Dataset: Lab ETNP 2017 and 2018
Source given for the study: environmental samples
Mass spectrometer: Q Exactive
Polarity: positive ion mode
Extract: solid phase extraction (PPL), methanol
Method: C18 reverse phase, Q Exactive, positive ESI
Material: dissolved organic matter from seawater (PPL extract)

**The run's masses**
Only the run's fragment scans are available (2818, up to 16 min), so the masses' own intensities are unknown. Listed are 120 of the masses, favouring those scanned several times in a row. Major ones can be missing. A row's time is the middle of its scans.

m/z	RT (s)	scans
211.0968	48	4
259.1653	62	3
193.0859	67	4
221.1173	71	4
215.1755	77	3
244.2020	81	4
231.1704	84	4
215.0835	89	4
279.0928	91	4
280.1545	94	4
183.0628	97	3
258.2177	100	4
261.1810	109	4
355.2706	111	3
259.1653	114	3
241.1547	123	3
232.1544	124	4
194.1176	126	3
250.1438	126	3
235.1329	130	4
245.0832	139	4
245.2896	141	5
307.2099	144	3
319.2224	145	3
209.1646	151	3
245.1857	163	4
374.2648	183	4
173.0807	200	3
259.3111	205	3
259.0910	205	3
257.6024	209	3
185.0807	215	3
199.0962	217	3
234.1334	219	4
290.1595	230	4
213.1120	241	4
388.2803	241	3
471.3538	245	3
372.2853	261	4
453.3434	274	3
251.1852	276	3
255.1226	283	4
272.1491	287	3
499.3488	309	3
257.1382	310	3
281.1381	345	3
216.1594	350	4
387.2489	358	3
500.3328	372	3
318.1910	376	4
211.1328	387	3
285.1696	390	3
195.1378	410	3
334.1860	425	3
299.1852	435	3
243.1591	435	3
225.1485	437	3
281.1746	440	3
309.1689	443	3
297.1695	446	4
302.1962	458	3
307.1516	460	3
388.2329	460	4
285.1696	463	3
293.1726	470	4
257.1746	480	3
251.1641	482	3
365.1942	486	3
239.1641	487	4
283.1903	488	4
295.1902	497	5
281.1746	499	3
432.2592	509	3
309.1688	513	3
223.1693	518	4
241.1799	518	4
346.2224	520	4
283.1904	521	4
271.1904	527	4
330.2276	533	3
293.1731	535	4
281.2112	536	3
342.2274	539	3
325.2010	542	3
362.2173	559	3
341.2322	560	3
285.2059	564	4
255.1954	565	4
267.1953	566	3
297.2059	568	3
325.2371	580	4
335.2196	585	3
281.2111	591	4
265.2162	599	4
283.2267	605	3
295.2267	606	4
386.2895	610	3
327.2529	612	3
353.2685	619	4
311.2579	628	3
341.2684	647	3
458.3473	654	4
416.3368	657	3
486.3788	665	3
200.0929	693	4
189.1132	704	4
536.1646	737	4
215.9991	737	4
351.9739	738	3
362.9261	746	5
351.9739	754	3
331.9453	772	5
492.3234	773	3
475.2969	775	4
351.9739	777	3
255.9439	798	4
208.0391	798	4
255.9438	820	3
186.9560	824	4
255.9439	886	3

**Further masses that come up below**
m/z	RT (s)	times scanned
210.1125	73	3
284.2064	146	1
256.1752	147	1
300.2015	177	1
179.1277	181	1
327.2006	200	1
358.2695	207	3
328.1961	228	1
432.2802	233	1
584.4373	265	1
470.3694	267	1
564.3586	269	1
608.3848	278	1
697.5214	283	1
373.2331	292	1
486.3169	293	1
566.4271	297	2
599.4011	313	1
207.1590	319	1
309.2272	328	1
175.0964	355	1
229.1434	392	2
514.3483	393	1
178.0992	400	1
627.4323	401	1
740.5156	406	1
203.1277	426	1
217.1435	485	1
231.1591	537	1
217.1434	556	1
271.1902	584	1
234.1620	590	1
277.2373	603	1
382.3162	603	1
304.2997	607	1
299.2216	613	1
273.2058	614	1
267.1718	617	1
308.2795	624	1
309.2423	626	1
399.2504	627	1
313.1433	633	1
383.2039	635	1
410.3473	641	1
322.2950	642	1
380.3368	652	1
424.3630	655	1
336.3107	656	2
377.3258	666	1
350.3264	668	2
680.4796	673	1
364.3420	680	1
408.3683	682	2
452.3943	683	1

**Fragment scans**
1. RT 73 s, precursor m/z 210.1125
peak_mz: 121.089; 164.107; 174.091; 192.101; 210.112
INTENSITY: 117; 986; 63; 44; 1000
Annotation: [M+H]+ of C11H15NO3; best candidate, uncertain: 2-(2-hydroxyethylamino)-3-phenylpropanoic acid, O=C(O)C(Cc1ccccc1)NCCO. Likely class: Carboxylic acids and derivatives.
Annotated peaks:
210.112 = C11H16NO3+ (precursor)
192.101 = C11H14NO2+ (loss of H2O)
174.091 = C11H12NO+ (loss of 2 H2O)
164.107 = C10H14NO+ (loss of CH2O2)
Chance of each structure for C11H15NO3 [M+H]+:
2-(2-hydroxyethylamino)-3-phenylpropanoic acid, O=C(O)C(Cc1ccccc1)NCCO 64%
not listed 36%

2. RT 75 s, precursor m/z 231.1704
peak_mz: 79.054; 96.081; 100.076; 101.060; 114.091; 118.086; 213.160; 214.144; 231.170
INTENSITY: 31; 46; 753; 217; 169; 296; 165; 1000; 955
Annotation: Tentatively 5-(6-aminohexanoylamino)pentanoic acid, NCCCCCC(=O)NCCCCC(=O)O or a related isomer (C11H22N2O3, [M+H]+). Likely class: Fatty Acyls.
Annotated peaks:
231.170 = C11H23N2O3+ (precursor)
214.144 = C11H20NO3+ (loss of NH3)
213.160 = C11H21N2O2+ (loss of H2O)
118.086 = C5H12NO2+
114.091 = C6H12NO+
101.060 = C5H9O2+
100.076 = C5H10NO+
96.081 = C6H10N+
Chance of each structure for C11H22N2O3 [M+H]+:
5-(6-aminohexanoylamino)pentanoic acid, NCCCCCC(=O)NCCCCC(=O)O 38%
not listed 62%

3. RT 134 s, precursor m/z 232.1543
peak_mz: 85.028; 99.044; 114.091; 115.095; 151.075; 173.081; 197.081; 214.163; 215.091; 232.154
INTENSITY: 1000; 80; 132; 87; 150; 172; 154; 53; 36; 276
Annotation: acylcarnitine; CAR 4:0; C11H21NO4; [M+H]+.
Annotated peaks:
232.154 = C11H22NO4+ (precursor)
173.081 = C8H13O4+ (loss of C3H9N)
151.075 = C9H11O2+
114.091 = C6H12NO+
99.044 = C5H7O2+
85.028 = C4H5O2+

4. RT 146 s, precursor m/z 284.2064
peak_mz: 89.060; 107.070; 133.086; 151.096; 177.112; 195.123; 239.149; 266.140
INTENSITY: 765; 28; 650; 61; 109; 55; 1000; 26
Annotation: [M+NH4]+ of C12H26O6; best candidate, uncertain: 3,6,9,12,15-Pentaoxaheptadecan-1-ol, CCOCCOCCOCCOCCOCCO.
Annotated peaks:
239.149 = C10H23O6+ (loss of C2H7N)
195.123 = C8H19O5+ (loss of C4H11NO)
151.096 = C6H15O4+
133.086 = C6H13O3+
89.060 = C4H9O2+
Chance of each structure for C12H26O6 [M+NH4]+:
3,6,9,12,15-Pentaoxaheptadecan-1-ol, CCOCCOCCOCCOCCOCCO 55%
not listed 45%

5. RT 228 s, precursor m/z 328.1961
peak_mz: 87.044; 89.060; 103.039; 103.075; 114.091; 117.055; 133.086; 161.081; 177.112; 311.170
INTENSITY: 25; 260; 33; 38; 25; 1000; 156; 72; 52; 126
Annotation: [M+NH4]+ of C13H26O8, probably COC(=O)COCCOCCOCCOCCOCCO.
Annotated peaks:
311.170 = C13H27O8+ (loss of NH3)
177.112 = C8H17O4+ (piece *CCOCCOCCOCCO)
161.081 = C7H13O4+
133.086 = C6H13O3+ (piece *CCOCCOCCO)
117.055 = C5H9O3+
89.060 = C4H9O2+ (piece *CCOCCO)
Chance of each structure for C13H26O8 [M+NH4]+:
COC(=O)COCCOCCOCCOCCOCCO 73%
not listed 27%

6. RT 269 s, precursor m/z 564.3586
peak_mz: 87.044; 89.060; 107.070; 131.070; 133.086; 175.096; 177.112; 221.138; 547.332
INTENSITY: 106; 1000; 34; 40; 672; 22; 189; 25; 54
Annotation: C24H50O13, seen as [M+NH4]+. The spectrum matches dodecaethylene glycol, C(COCCOCCOCCOCCOCCO)OCCOCCOCCOCCOCCOCCO (MSI level 2). Belongs to Organooxygen compounds.
Annotated peaks:
547.332 = C24H51O13+ (loss of NH3)
221.138 = C10H21O5+ (piece *CCOCCOCCOCCOCCO)
177.112 = C8H17O4+ (piece *CCOCCOCCOCCO)
175.096 = C8H15O4+
133.086 = C6H13O3+ (piece *CCOCCOCCO)
131.070 = C6H11O3+
89.060 = C4H9O2+ (piece *CCOCCO)
87.044 = C4H7O2+

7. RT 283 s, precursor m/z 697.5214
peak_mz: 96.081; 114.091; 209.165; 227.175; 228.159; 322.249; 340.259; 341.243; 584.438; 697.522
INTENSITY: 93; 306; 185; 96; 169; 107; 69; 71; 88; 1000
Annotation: [M+H]+ of C36H68N6O7, probably NCCCCCC(=O)NCCCCCC(=O)NCCCCCC(=O)NCCCCCC(=O)NCCCCCC(=O)NCCCCCC(=O)O.
Annotated peaks:
697.522 = C36H69N6O7+ (precursor)
584.438 = C30H58N5O6+
341.243 = C18H33N2O4+ (piece *CCCCCC(=O)NCCCCCC(=O)NCCCCCC(=O)O)
340.259 = C18H34N3O3+ (piece *C(=O)CCCCCNC(=O)CCCCCNC(=O)CCCCCN)
322.249 = C18H32N3O2+
228.159 = C12H22NO3+ (piece *CCCCCC(=O)NCCCCCC(=O)O)
227.175 = C12H23N2O2+ (piece *C(=O)CCCCCNC(=O)CCCCCN)
209.165 = C12H21N2O+
114.091 = C6H12NO+ (piece *C(=O)CCCCCN)
96.081 = C6H10N+
Chance of each structure for C36H68N6O7 [M+H]+:
NCCCCCC(=O)NCCCCCC(=O)NCCCCCC(=O)NCCCCCC(=O)NCCCCCC(=O)NCCCCCC(=O)O 79%
not listed 21%

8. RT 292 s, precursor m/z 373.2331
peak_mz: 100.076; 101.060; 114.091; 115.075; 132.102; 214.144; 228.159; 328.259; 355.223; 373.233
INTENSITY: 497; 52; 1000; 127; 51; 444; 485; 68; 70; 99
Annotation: Tentatively O=C(O)CCCCCNC(=O)CCCCC(=O)NCCCCCC(=O)O or a related isomer (C18H32N2O6, [M+H]+). Likely class: Carboxylic acids and derivatives.
Annotated peaks:
373.233 = C18H33N2O6+ (precursor)
355.223 = C18H31N2O5+ (loss of H2O)
228.159 = C12H22NO3+
214.144 = C11H20NO3+
132.102 = C6H14NO2+
115.075 = C6H11O2+
114.091 = C6H12NO+
101.060 = C5H9O2+
100.076 = C5H10NO+
Chance of each structure for C18H32N2O6 [M+H]+:
O=C(O)CCCCCNC(=O)CCCCC(=O)NCCCCCC(=O)O 8%
O=C(O)CCCCCNC(=O)CCCCCNC(=O)CCCCC(=O)O (in silico) 3%
not listed 89%

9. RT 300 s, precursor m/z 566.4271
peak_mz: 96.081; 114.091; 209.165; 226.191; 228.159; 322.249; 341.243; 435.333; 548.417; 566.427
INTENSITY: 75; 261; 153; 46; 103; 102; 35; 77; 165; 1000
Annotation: [M+H]+ of C30H55N5O5; best candidate, uncertain: O=C1CCCCCNC(=O)CCCCCNC(=O)CCCCCNC(=O)CCCCCNC(=O)CCCCCN1.
Annotated peaks:
566.427 = C30H56N5O5+ (precursor)
548.417 = C30H54N5O4+ (loss of H2O)
435.333 = C24H43N4O3+
341.243 = C18H33N2O4+
322.249 = C18H32N3O2+
228.159 = C12H22NO3+
226.191 = C12H24N3O+
209.165 = C12H21N2O+
114.091 = C6H12NO+
96.081 = C6H10N+
Chance of each structure for C30H55N5O5 [M+H]+:
O=C1CCCCCNC(=O)CCCCCNC(=O)CCCCCNC(=O)CCCCCNC(=O)CCCCCN1 58%
not listed 42%

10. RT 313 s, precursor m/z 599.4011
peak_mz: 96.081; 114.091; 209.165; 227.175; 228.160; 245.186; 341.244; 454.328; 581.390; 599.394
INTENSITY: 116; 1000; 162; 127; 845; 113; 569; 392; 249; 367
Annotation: [M+H]+ of C30H54N4O8; best candidate, uncertain: O=C(O)CCCCCNC(=O)CCCCCNC(=O)CCCCCNC(=O)CCCCCNC(=O)CCCCC(=O)O. Likely class: Fatty Acyls.
Annotated peaks:
599.394 = C30H55N4O8+ (precursor)
581.390 = C30H53N4O7+ (loss of H2O)
454.328 = C24H44N3O5+
341.244 = C18H33N2O4+
245.186 = C12H25N2O3+
228.160 = C12H22NO3+
227.175 = C12H23N2O2+
209.165 = C12H21N2O+
114.091 = C6H12NO+
96.081 = C6H10N+
Chance of each structure for C30H54N4O8 [M+H]+:
O=C(O)CCCCCNC(=O)CCCCCNC(=O)CCCCCNC(=O)CCCCCNC(=O)CCCCC(=O)O 52%
not listed 48%

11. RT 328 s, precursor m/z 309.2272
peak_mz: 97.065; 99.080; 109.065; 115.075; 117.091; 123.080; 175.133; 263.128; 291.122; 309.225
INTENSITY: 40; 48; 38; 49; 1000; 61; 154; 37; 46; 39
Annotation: Tentatively PPG (5), CC(O)COC(C)COC(C)COC(C)COC(C)CO or a related isomer (C15H32O6, [M+H]+).
Annotated peaks:
309.225 = C15H33O6+ (precursor)
175.133 = C9H19O3+
117.091 = C6H13O2+
115.075 = C6H11O2+
99.080 = C6H11O+
97.065 = C6H9O+
Chance of each structure for C15H32O6 [M+H]+:
PPG (5), CC(O)COC(C)COC(C)COC(C)COC(C)CO 14%
OCCCOCCCOCCCOCCCOCCCO 11%
COC(C)COCC(C)OCCOC(C)COCC(C)O 4%
not listed 71%

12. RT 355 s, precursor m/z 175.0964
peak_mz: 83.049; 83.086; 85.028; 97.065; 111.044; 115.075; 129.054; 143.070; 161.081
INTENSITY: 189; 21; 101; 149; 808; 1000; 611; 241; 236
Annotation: [M+H]+ of C8H14O4, probably Dimethyl adipate, COC(=O)CCCCC(=O)OC. Likely class: Fatty Acyls.
Annotated peaks:
161.081 = C7H13O4+ (loss of CH2)
143.070 = C7H11O3+ (loss of CH4O)
129.054 = C6H9O3+ (loss of C2H6O)
115.075 = C6H11O2+ (piece *CCCCC(=O)OC)
111.044 = C6H7O2+
97.065 = C6H9O+ (loss of C2H6O3)
85.028 = C4H5O2+ (loss of C4H10O2)
83.049 = C5H7O+ (loss of C3H8O3)
Chance of each structure for C8H14O4 [M+H]+:
Dimethyl adipate, COC(=O)CCCCC(=O)OC 75%
not listed 25%

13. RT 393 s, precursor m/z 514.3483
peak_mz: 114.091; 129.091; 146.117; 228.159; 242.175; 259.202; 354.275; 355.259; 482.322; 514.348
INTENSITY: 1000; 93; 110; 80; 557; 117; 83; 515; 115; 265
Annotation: [M+H]+ of C26H47N3O7, probably COC(=O)CCCCCNC(=O)CCCCCNC(=O)CCCCCNC(=O)CCCCC(=O)OC. Likely class: Fatty Acyls.
Annotated peaks:
514.348 = C26H48N3O7+ (precursor)
482.322 = C25H44N3O6+ (loss of CH4O)
355.259 = C19H35N2O4+ (piece *CCCCCC(=O)NCCCCCC(=O)NCCCCCC(=O)OC)
354.275 = C19H36N3O3+
259.202 = C13H27N2O3+ (piece *NCCCCCC(=O)NCCCCCC(=O)OC)
242.175 = C13H24NO3+ (piece *CCCCCC(=O)NCCCCCC(=O)OC)
228.159 = C12H22NO3+
146.117 = C7H16NO2+ (piece *NCCCCCC(=O)OC)
129.091 = C7H13O2+ (piece *CCCCCC(=O)OC)
114.091 = C6H12NO+
Chance of each structure for C26H47N3O7 [M+H]+:
COC(=O)CCCCCNC(=O)CCCCCNC(=O)CCCCCNC(=O)CCCCC(=O)OC 74%
not listed 26%

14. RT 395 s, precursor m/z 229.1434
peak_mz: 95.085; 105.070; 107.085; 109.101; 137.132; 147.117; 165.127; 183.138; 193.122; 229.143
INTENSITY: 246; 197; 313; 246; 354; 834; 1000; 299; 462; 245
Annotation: A weak lead: FA 12:2;O2, C12H20O4, [M+H]+.
Annotated peaks:
229.143 = C12H21O4+ (precursor)
193.122 = C12H17O2+ (loss of 2 H2O)
183.138 = C11H19O2+ (loss of CH2O2)
165.127 = C11H17O+ (loss of CH2O2 + H2O)
147.117 = C11H15+
137.132 = C10H17+ (loss of C2H4O4)
109.101 = C8H13+
107.085 = C8H11+
105.070 = C8H9+
95.085 = C7H11+

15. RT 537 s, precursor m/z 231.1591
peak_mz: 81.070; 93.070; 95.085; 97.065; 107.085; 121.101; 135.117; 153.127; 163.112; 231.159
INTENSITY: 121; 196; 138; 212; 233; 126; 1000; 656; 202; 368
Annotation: Tentatively 11-methoxy-11-oxoundecanoic acid, COC(=O)CCCCCCCCCC(=O)O or a related isomer (C12H22O4, [M+H]+).
Annotated peaks:
231.159 = C12H23O4+ (precursor)
163.112 = C11H15O+
153.127 = C10H17O+ (loss of C2H6O3)
135.117 = C10H15+
107.085 = C8H11+
97.065 = C6H9O+
95.085 = C7H11+
93.070 = C7H9+
81.070 = C6H9+
Chance of each structure for C12H22O4 [M+H]+:
11-methoxy-11-oxoundecanoic acid, COC(=O)CCCCCCCCCC(=O)O 11%
Dodecanedioic acid, O=C(O)CCCCCCCCCCC(=O)O 11%
not listed 78%

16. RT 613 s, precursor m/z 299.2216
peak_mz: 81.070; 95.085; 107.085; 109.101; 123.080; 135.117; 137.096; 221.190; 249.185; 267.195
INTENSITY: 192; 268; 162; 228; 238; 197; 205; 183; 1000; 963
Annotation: A weak lead: FA 16:2;O2 methyl ester, C17H30O4, [M+H]+.
Annotated peaks:
267.195 = C16H27O3+ (loss of CH4O)
249.185 = C16H25O2+
221.190 = C15H25O+ (loss of C2H6O3)
135.117 = C10H15+
109.101 = C8H13+
107.085 = C8H11+
95.085 = C7H11+
81.070 = C6H9+

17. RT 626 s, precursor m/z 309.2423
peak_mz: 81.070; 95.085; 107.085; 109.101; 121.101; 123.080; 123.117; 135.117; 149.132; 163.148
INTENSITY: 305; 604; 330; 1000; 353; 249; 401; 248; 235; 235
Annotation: A weak lead: MG 16:2, C19H34O4, [M+H-H2O]+.
Annotated peaks:
163.148 = C12H19+
149.132 = C11H17+
135.117 = C10H15+
123.117 = C9H15+
109.101 = C8H13+
107.085 = C8H11+
95.085 = C7H11+
81.070 = C6H9+

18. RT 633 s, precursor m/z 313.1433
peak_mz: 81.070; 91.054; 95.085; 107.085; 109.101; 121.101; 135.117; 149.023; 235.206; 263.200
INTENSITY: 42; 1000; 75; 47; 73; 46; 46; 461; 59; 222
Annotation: Tentatively Benzyl butyl phthalate, CCCCOC(=O)c1ccccc1C(=O)OCc1ccccc1 or a related isomer (C19H20O4, [M+H]+).
Annotated peaks:
149.023 = C8H5O3+
135.117 = C10H15+
109.101 = C8H13+
107.085 = C8H11+
95.085 = C7H11+
91.054 = C7H7+
81.070 = C6H9+
Chance of each structure for C19H20O4 [M+H]+:
Benzyl butyl phthalate, CCCCOC(=O)c1ccccc1C(=O)OCc1ccccc1 13%
not listed 87%

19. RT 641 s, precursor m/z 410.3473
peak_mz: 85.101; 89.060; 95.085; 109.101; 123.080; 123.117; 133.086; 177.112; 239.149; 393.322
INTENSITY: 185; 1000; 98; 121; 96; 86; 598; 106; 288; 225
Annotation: Tentatively 2-[2-[2-[2-(2-undecoxyethoxy)ethoxy]ethoxy]ethoxy]ethanol, CCCCCCCCCCCOCCOCCOCCOCCOCCO or a related isomer (C21H44O6, [M+NH4]+). Likely class: Organooxygen compounds.
Annotated peaks:
239.149 = C10H23O6+
123.117 = C9H15+
109.101 = C8H13+
95.085 = C7H11+
85.101 = C6H13+

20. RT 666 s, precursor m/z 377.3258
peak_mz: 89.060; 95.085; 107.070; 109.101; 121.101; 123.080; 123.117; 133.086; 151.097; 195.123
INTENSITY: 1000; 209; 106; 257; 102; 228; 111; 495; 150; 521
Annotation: Tentatively 2-[2-[2-(2-tridecoxyethoxy)ethoxy]ethoxy]ethanol, CCCCCCCCCCCCCOCCOCCOCCOCCO or a related isomer (C21H44O5, [M+H]+). Likely class: Organooxygen compounds.
Annotated peaks:
195.123 = C8H19O5+
151.097 = C6H15O4+
123.117 = C9H15+
109.101 = C8H13+
107.070 = C4H11O3+
95.085 = C7H11+

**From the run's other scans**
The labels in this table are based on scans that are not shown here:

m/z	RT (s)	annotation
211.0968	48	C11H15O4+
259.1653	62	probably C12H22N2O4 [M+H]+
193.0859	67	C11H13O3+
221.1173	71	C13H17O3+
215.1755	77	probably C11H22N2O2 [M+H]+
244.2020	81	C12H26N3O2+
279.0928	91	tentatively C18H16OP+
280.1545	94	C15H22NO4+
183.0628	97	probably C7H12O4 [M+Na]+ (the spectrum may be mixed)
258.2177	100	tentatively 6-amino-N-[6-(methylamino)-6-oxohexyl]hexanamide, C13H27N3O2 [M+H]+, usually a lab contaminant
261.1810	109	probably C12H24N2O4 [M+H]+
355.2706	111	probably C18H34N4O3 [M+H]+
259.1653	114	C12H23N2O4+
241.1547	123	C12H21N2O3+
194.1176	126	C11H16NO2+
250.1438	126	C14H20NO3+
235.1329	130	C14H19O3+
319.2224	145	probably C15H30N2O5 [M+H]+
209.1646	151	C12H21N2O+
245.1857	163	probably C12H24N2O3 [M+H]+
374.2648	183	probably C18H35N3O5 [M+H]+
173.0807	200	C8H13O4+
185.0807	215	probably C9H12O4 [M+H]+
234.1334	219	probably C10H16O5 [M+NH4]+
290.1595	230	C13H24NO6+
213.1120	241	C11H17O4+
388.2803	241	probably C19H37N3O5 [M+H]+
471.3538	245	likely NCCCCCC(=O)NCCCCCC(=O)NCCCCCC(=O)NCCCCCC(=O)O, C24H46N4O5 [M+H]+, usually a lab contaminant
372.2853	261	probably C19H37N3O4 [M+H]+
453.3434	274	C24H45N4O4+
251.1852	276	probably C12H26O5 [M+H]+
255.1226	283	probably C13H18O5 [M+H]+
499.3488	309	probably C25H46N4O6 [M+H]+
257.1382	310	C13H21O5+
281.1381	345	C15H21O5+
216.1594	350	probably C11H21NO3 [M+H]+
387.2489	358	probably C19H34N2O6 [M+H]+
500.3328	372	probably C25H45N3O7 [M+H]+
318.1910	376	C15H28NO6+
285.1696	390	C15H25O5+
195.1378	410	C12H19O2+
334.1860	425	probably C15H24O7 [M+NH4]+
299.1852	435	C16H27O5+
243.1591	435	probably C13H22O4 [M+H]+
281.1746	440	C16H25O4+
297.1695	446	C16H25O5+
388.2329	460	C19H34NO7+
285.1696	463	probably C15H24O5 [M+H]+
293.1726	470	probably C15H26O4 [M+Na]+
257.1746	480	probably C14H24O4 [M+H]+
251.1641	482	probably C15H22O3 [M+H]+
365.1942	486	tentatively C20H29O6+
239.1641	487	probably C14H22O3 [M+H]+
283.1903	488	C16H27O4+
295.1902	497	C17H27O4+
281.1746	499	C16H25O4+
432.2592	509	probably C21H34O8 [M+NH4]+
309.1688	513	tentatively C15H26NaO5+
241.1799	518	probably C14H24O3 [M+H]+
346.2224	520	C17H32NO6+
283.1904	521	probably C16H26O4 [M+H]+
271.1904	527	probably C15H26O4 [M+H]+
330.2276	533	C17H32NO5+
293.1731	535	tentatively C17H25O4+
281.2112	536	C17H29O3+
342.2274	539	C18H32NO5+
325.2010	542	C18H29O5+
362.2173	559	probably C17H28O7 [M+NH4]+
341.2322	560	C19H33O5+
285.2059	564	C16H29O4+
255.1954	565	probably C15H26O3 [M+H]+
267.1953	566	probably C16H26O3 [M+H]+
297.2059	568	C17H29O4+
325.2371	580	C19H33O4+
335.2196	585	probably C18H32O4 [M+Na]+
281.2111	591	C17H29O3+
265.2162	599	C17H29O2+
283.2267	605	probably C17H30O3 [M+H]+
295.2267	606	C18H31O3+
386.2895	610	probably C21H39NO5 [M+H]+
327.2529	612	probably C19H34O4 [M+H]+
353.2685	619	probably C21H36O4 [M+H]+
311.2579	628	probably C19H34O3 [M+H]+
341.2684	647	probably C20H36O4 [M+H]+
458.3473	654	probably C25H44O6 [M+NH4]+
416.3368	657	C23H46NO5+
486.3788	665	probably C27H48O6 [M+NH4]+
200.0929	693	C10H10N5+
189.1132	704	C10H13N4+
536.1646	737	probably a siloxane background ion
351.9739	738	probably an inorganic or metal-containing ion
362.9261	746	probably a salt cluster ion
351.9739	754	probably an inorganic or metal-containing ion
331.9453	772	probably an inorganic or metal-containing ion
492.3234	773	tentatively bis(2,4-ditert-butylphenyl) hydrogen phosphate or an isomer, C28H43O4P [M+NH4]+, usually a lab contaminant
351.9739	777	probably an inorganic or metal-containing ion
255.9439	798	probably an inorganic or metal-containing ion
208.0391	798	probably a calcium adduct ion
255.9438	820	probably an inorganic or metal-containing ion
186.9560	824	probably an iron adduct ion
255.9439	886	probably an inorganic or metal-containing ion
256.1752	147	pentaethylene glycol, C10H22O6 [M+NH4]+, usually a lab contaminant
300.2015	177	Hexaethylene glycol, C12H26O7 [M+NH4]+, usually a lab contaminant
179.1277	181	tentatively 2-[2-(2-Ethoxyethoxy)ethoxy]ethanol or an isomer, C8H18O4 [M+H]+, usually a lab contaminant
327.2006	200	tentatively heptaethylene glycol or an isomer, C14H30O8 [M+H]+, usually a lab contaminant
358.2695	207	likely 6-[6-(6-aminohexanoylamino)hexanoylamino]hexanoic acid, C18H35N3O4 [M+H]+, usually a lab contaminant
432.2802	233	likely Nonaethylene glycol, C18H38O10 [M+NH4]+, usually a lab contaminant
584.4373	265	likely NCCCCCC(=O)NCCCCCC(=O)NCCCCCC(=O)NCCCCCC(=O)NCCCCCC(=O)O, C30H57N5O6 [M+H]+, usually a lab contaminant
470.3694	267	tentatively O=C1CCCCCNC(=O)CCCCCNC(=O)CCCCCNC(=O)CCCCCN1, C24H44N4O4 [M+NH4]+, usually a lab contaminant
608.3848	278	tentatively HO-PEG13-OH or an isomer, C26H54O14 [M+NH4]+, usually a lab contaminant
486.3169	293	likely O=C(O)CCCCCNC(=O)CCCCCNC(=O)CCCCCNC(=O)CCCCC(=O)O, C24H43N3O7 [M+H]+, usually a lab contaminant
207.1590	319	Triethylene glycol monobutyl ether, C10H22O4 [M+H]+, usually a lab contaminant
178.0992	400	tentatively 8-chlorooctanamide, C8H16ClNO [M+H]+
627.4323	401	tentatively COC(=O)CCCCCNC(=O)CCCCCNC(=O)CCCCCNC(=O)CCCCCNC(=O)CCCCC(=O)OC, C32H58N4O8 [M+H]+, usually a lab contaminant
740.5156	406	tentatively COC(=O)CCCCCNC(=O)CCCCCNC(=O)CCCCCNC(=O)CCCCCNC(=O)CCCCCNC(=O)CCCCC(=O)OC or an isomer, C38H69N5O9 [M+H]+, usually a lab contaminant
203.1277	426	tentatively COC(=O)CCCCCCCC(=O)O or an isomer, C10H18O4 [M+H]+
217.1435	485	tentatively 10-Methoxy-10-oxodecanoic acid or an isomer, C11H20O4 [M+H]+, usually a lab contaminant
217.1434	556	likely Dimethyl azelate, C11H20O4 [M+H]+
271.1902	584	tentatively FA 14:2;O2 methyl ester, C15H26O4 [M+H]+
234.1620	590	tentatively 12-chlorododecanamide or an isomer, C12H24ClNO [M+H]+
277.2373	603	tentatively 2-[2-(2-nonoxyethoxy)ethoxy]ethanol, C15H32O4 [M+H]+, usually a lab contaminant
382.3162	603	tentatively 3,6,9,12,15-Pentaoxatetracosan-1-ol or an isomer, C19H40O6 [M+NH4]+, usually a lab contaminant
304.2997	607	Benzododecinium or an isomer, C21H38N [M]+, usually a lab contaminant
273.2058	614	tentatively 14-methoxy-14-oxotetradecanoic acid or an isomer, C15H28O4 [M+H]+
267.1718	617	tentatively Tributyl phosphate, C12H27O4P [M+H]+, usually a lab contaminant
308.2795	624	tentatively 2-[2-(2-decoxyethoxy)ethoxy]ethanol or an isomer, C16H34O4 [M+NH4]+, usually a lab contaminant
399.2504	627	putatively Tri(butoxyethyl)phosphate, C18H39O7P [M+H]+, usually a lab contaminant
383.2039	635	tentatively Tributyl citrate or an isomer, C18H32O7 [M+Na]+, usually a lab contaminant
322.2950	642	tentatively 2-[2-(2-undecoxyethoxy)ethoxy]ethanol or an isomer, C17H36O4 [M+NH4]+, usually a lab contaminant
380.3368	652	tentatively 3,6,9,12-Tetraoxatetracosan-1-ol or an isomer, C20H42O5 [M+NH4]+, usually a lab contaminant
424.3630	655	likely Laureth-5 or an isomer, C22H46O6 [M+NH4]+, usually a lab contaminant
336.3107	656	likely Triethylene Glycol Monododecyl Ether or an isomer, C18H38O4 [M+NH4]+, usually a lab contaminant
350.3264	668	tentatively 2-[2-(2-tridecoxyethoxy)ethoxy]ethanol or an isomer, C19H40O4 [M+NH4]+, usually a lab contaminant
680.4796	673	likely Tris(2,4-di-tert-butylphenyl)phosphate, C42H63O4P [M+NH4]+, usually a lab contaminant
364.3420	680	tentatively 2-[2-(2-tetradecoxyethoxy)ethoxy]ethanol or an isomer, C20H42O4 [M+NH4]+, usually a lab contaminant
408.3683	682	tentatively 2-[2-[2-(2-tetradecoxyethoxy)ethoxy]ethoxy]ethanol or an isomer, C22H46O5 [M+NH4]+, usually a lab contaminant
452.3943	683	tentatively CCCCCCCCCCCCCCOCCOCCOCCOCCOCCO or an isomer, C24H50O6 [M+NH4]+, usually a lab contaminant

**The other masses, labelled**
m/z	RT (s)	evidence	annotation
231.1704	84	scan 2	tentatively 5-(6-aminohexanoylamino)pentanoic acid or an isomer, C11H22N2O3 [M+H]+, usually a lab contaminant
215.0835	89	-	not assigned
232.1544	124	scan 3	CAR 4:0, C11H21NO4 [M+H]+
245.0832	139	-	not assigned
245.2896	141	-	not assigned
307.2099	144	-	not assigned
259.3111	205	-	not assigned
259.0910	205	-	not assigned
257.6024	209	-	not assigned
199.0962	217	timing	probably [M+H-H2O]+ of the molecule that gives 234.1334 (C10H16O5)
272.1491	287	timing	probably [M+NH4]+ of the molecule that gives 255.1226 (C13H18O5)
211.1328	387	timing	probably [M+H-H2O]+ of the molecule that gives 229.1434 (tentatively FA 12:2;O2)
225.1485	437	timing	probably [M+H-H2O]+ of the molecule that gives 243.1591 (C13H22O4)
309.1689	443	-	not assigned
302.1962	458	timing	probably [M+NH4]+ of the molecule that gives 285.1696 (C15H24O5)
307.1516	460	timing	probably [M+Na]+ of the molecule that gives 285.1696 (C15H24O5)
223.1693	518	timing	probably [M+H-H2O]+ of the molecule that gives 241.1799 (C14H24O3)
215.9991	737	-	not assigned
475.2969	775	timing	probably [M+H]+ of the molecule that gives 492.3234 (C28H43O4P), usually a lab contaminant
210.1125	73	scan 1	tentatively 2-(2-hydroxyethylamino)-3-phenylpropanoic acid, C11H15NO3 [M+H]+
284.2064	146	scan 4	tentatively 3,6,9,12,15-Pentaoxaheptadecan-1-ol, C12H26O6 [M+NH4]+, usually a lab contaminant
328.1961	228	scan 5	likely COC(=O)COCCOCCOCCOCCOCCO, C13H26O8 [M+NH4]+, usually a lab contaminant
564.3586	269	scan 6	putatively dodecaethylene glycol, C24H50O13 [M+NH4]+, usually a lab contaminant
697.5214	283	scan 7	likely NCCCCCC(=O)NCCCCCC(=O)NCCCCCC(=O)NCCCCCC(=O)NCCCCCC(=O)NCCCCCC(=O)O, C36H68N6O7 [M+H]+, usually a lab contaminant
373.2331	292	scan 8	tentatively O=C(O)CCCCCNC(=O)CCCCC(=O)NCCCCCC(=O)O or an isomer, C18H32N2O6 [M+H]+, usually a lab contaminant
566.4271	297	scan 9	tentatively O=C1CCCCCNC(=O)CCCCCNC(=O)CCCCCNC(=O)CCCCCNC(=O)CCCCCN1, C30H55N5O5 [M+H]+, usually a lab contaminant
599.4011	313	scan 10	tentatively O=C(O)CCCCCNC(=O)CCCCCNC(=O)CCCCCNC(=O)CCCCCNC(=O)CCCCC(=O)O, C30H54N4O8 [M+H]+, usually a lab contaminant
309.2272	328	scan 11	tentatively PPG (5) or an isomer, C15H32O6 [M+H]+, usually a lab contaminant
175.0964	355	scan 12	likely Dimethyl adipate, C8H14O4 [M+H]+, usually a lab contaminant
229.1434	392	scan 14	tentatively FA 12:2;O2, C12H20O4 [M+H]+
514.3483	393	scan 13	likely COC(=O)CCCCCNC(=O)CCCCCNC(=O)CCCCCNC(=O)CCCCC(=O)OC, C26H47N3O7 [M+H]+, usually a lab contaminant
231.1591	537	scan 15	tentatively 11-methoxy-11-oxoundecanoic acid or an isomer, C12H22O4 [M+H]+
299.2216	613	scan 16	tentatively FA 16:2;O2 methyl ester, C17H30O4 [M+H]+
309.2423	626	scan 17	tentatively MG 16:2, C19H34O4 [M+H-H2O]+
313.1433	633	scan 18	tentatively Benzyl butyl phthalate or an isomer, C19H20O4 [M+H]+, usually a lab contaminant
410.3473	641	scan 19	tentatively 2-[2-[2-[2-(2-undecoxyethoxy)ethoxy]ethoxy]ethoxy]ethanol or an isomer, C21H44O6 [M+NH4]+, usually a lab contaminant
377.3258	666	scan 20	tentatively 2-[2-[2-(2-tridecoxyethoxy)ethoxy]ethoxy]ethanol or an isomer, C21H44O5 [M+H]+, usually a lab contaminant

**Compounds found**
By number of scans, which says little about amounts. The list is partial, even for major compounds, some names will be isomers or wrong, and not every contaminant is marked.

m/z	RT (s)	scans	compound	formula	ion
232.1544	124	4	CAR 4:0	C11H21NO4	[M+H]+
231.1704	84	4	tentatively 5-(6-aminohexanoylamino)pentanoic acid or an isomer, usually a lab contaminant	C11H22N2O3	[M+H]+
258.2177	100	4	tentatively 6-amino-N-[6-(methylamino)-6-oxohexyl]hexanamide, usually a lab contaminant	C13H27N3O2	[M+H]+
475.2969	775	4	tentatively bis(2,4-ditert-butylphenyl) hydrogen phosphate or an isomer, usually a lab contaminant	C28H43O4P	probably [M+H]+
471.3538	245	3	likely NCCCCCC(=O)NCCCCCC(=O)NCCCCCC(=O)NCCCCCC(=O)O, usually a lab contaminant	C24H46N4O5	[M+H]+
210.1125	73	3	tentatively 2-(2-hydroxyethylamino)-3-phenylpropanoic acid	C11H15NO3	[M+H]+
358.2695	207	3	likely 6-[6-(6-aminohexanoylamino)hexanoylamino]hexanoic acid, usually a lab contaminant	C18H35N3O4	[M+H]+
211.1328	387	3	tentatively FA 12:2;O2	C12H20O4	probably [M+H-H2O]+
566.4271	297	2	tentatively O=C1CCCCCNC(=O)CCCCCNC(=O)CCCCCNC(=O)CCCCCNC(=O)CCCCCN1, usually a lab contaminant	C30H55N5O5	[M+H]+
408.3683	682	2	tentatively 2-[2-[2-(2-tetradecoxyethoxy)ethoxy]ethoxy]ethanol or an isomer, usually a lab contaminant	C22H46O5	[M+NH4]+
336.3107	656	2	likely Triethylene Glycol Monododecyl Ether or an isomer, usually a lab contaminant	C18H38O4	[M+NH4]+
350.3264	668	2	tentatively 2-[2-(2-tridecoxyethoxy)ethoxy]ethanol or an isomer, usually a lab contaminant	C19H40O4	[M+NH4]+
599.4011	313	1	tentatively O=C(O)CCCCCNC(=O)CCCCCNC(=O)CCCCCNC(=O)CCCCCNC(=O)CCCCC(=O)O, usually a lab contaminant	C30H54N4O8	[M+H]+
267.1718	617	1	tentatively Tributyl phosphate, usually a lab contaminant	C12H27O4P	[M+H]+
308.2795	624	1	tentatively 2-[2-(2-decoxyethoxy)ethoxy]ethanol or an isomer, usually a lab contaminant	C16H34O4	[M+NH4]+
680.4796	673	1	likely Tris(2,4-di-tert-butylphenyl)phosphate, usually a lab contaminant	C42H63O4P	[M+NH4]+
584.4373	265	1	likely NCCCCCC(=O)NCCCCCC(=O)NCCCCCC(=O)NCCCCCC(=O)NCCCCCC(=O)O, usually a lab contaminant	C30H57N5O6	[M+H]+
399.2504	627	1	putatively Tri(butoxyethyl)phosphate, usually a lab contaminant	C18H39O7P	[M+H]+
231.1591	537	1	tentatively 11-methoxy-11-oxoundecanoic acid or an isomer	C12H22O4	[M+H]+
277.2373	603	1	tentatively 2-[2-(2-nonoxyethoxy)ethoxy]ethanol, usually a lab contaminant	C15H32O4	[M+H]+
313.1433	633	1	tentatively Benzyl butyl phthalate or an isomer, usually a lab contaminant	C19H20O4	[M+H]+
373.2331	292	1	tentatively O=C(O)CCCCCNC(=O)CCCCC(=O)NCCCCCC(=O)O or an isomer, usually a lab contaminant	C18H32N2O6	[M+H]+
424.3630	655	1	likely Laureth-5 or an isomer, usually a lab contaminant	C22H46O6	[M+NH4]+
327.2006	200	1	tentatively heptaethylene glycol or an isomer, usually a lab contaminant	C14H30O8	[M+H]+
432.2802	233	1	likely Nonaethylene glycol, usually a lab contaminant	C18H38O10	[M+NH4]+
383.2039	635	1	tentatively Tributyl citrate or an isomer, usually a lab contaminant	C18H32O7	[M+Na]+
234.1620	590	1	tentatively 12-chlorododecanamide or an isomer	C12H24ClNO	[M+H]+
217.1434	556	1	likely Dimethyl azelate	C11H20O4	[M+H]+
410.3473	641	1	tentatively 2-[2-[2-[2-(2-undecoxyethoxy)ethoxy]ethoxy]ethoxy]ethanol or an isomer, usually a lab contaminant	C21H44O6	[M+NH4]+
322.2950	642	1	tentatively 2-[2-(2-undecoxyethoxy)ethoxy]ethanol or an isomer, usually a lab contaminant	C17H36O4	[M+NH4]+
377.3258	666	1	tentatively 2-[2-[2-(2-tridecoxyethoxy)ethoxy]ethoxy]ethanol or an isomer, usually a lab contaminant	C21H44O5	[M+H]+
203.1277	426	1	tentatively COC(=O)CCCCCCCC(=O)O or an isomer	C10H18O4	[M+H]+
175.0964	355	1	likely Dimethyl adipate, usually a lab contaminant	C8H14O4	[M+H]+
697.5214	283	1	likely NCCCCCC(=O)NCCCCCC(=O)NCCCCCC(=O)NCCCCCC(=O)NCCCCCC(=O)NCCCCCC(=O)O, usually a lab contaminant	C36H68N6O7	[M+H]+
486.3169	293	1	likely O=C(O)CCCCCNC(=O)CCCCCNC(=O)CCCCCNC(=O)CCCCC(=O)O, usually a lab contaminant	C24H43N3O7	[M+H]+
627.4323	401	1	tentatively COC(=O)CCCCCNC(=O)CCCCCNC(=O)CCCCCNC(=O)CCCCCNC(=O)CCCCC(=O)OC, usually a lab contaminant	C32H58N4O8	[M+H]+
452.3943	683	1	tentatively CCCCCCCCCCCCCCOCCOCCOCCOCCOCCO or an isomer, usually a lab contaminant	C24H50O6	[M+NH4]+
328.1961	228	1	likely COC(=O)COCCOCCOCCOCCOCCO, usually a lab contaminant	C13H26O8	[M+NH4]+
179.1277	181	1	tentatively 2-[2-(2-Ethoxyethoxy)ethoxy]ethanol or an isomer, usually a lab contaminant	C8H18O4	[M+H]+
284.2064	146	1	tentatively 3,6,9,12,15-Pentaoxaheptadecan-1-ol, usually a lab contaminant	C12H26O6	[M+NH4]+
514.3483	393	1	likely COC(=O)CCCCCNC(=O)CCCCCNC(=O)CCCCCNC(=O)CCCCC(=O)OC, usually a lab contaminant	C26H47N3O7	[M+H]+
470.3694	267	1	tentatively O=C1CCCCCNC(=O)CCCCCNC(=O)CCCCCNC(=O)CCCCCN1, usually a lab contaminant	C24H44N4O4	[M+NH4]+
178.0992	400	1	tentatively 8-chlorooctanamide	C8H16ClNO	[M+H]+
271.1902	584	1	tentatively FA 14:2;O2 methyl ester	C15H26O4	[M+H]+
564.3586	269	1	putatively dodecaethylene glycol, usually a lab contaminant	C24H50O13	[M+NH4]+
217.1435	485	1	tentatively 10-Methoxy-10-oxodecanoic acid or an isomer, usually a lab contaminant	C11H20O4	[M+H]+
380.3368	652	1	tentatively 3,6,9,12-Tetraoxatetracosan-1-ol or an isomer, usually a lab contaminant	C20H42O5	[M+NH4]+
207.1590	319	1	Triethylene glycol monobutyl ether, usually a lab contaminant	C10H22O4	[M+H]+
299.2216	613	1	tentatively FA 16:2;O2 methyl ester	C17H30O4	[M+H]+
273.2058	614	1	tentatively 14-methoxy-14-oxotetradecanoic acid or an isomer	C15H28O4	[M+H]+
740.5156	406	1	tentatively COC(=O)CCCCCNC(=O)CCCCCNC(=O)CCCCCNC(=O)CCCCCNC(=O)CCCCCNC(=O)CCCCC(=O)OC or an isomer, usually a lab contaminant	C38H69N5O9	[M+H]+
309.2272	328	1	tentatively PPG (5) or an isomer, usually a lab contaminant	C15H32O6	[M+H]+
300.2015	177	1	Hexaethylene glycol, usually a lab contaminant	C12H26O7	[M+NH4]+
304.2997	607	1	Benzododecinium or an isomer, usually a lab contaminant	C21H38N	[M]+
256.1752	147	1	pentaethylene glycol, usually a lab contaminant	C10H22O6	[M+NH4]+
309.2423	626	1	tentatively MG 16:2	C19H34O4	[M+H-H2O]+
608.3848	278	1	tentatively HO-PEG13-OH or an isomer, usually a lab contaminant	C26H54O14	[M+NH4]+
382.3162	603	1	tentatively 3,6,9,12,15-Pentaoxatetracosan-1-ol or an isomer, usually a lab contaminant	C19H40O6	[M+NH4]+
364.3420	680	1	tentatively 2-[2-(2-tetradecoxyethoxy)ethoxy]ethanol or an isomer, usually a lab contaminant	C20H42O4	[M+NH4]+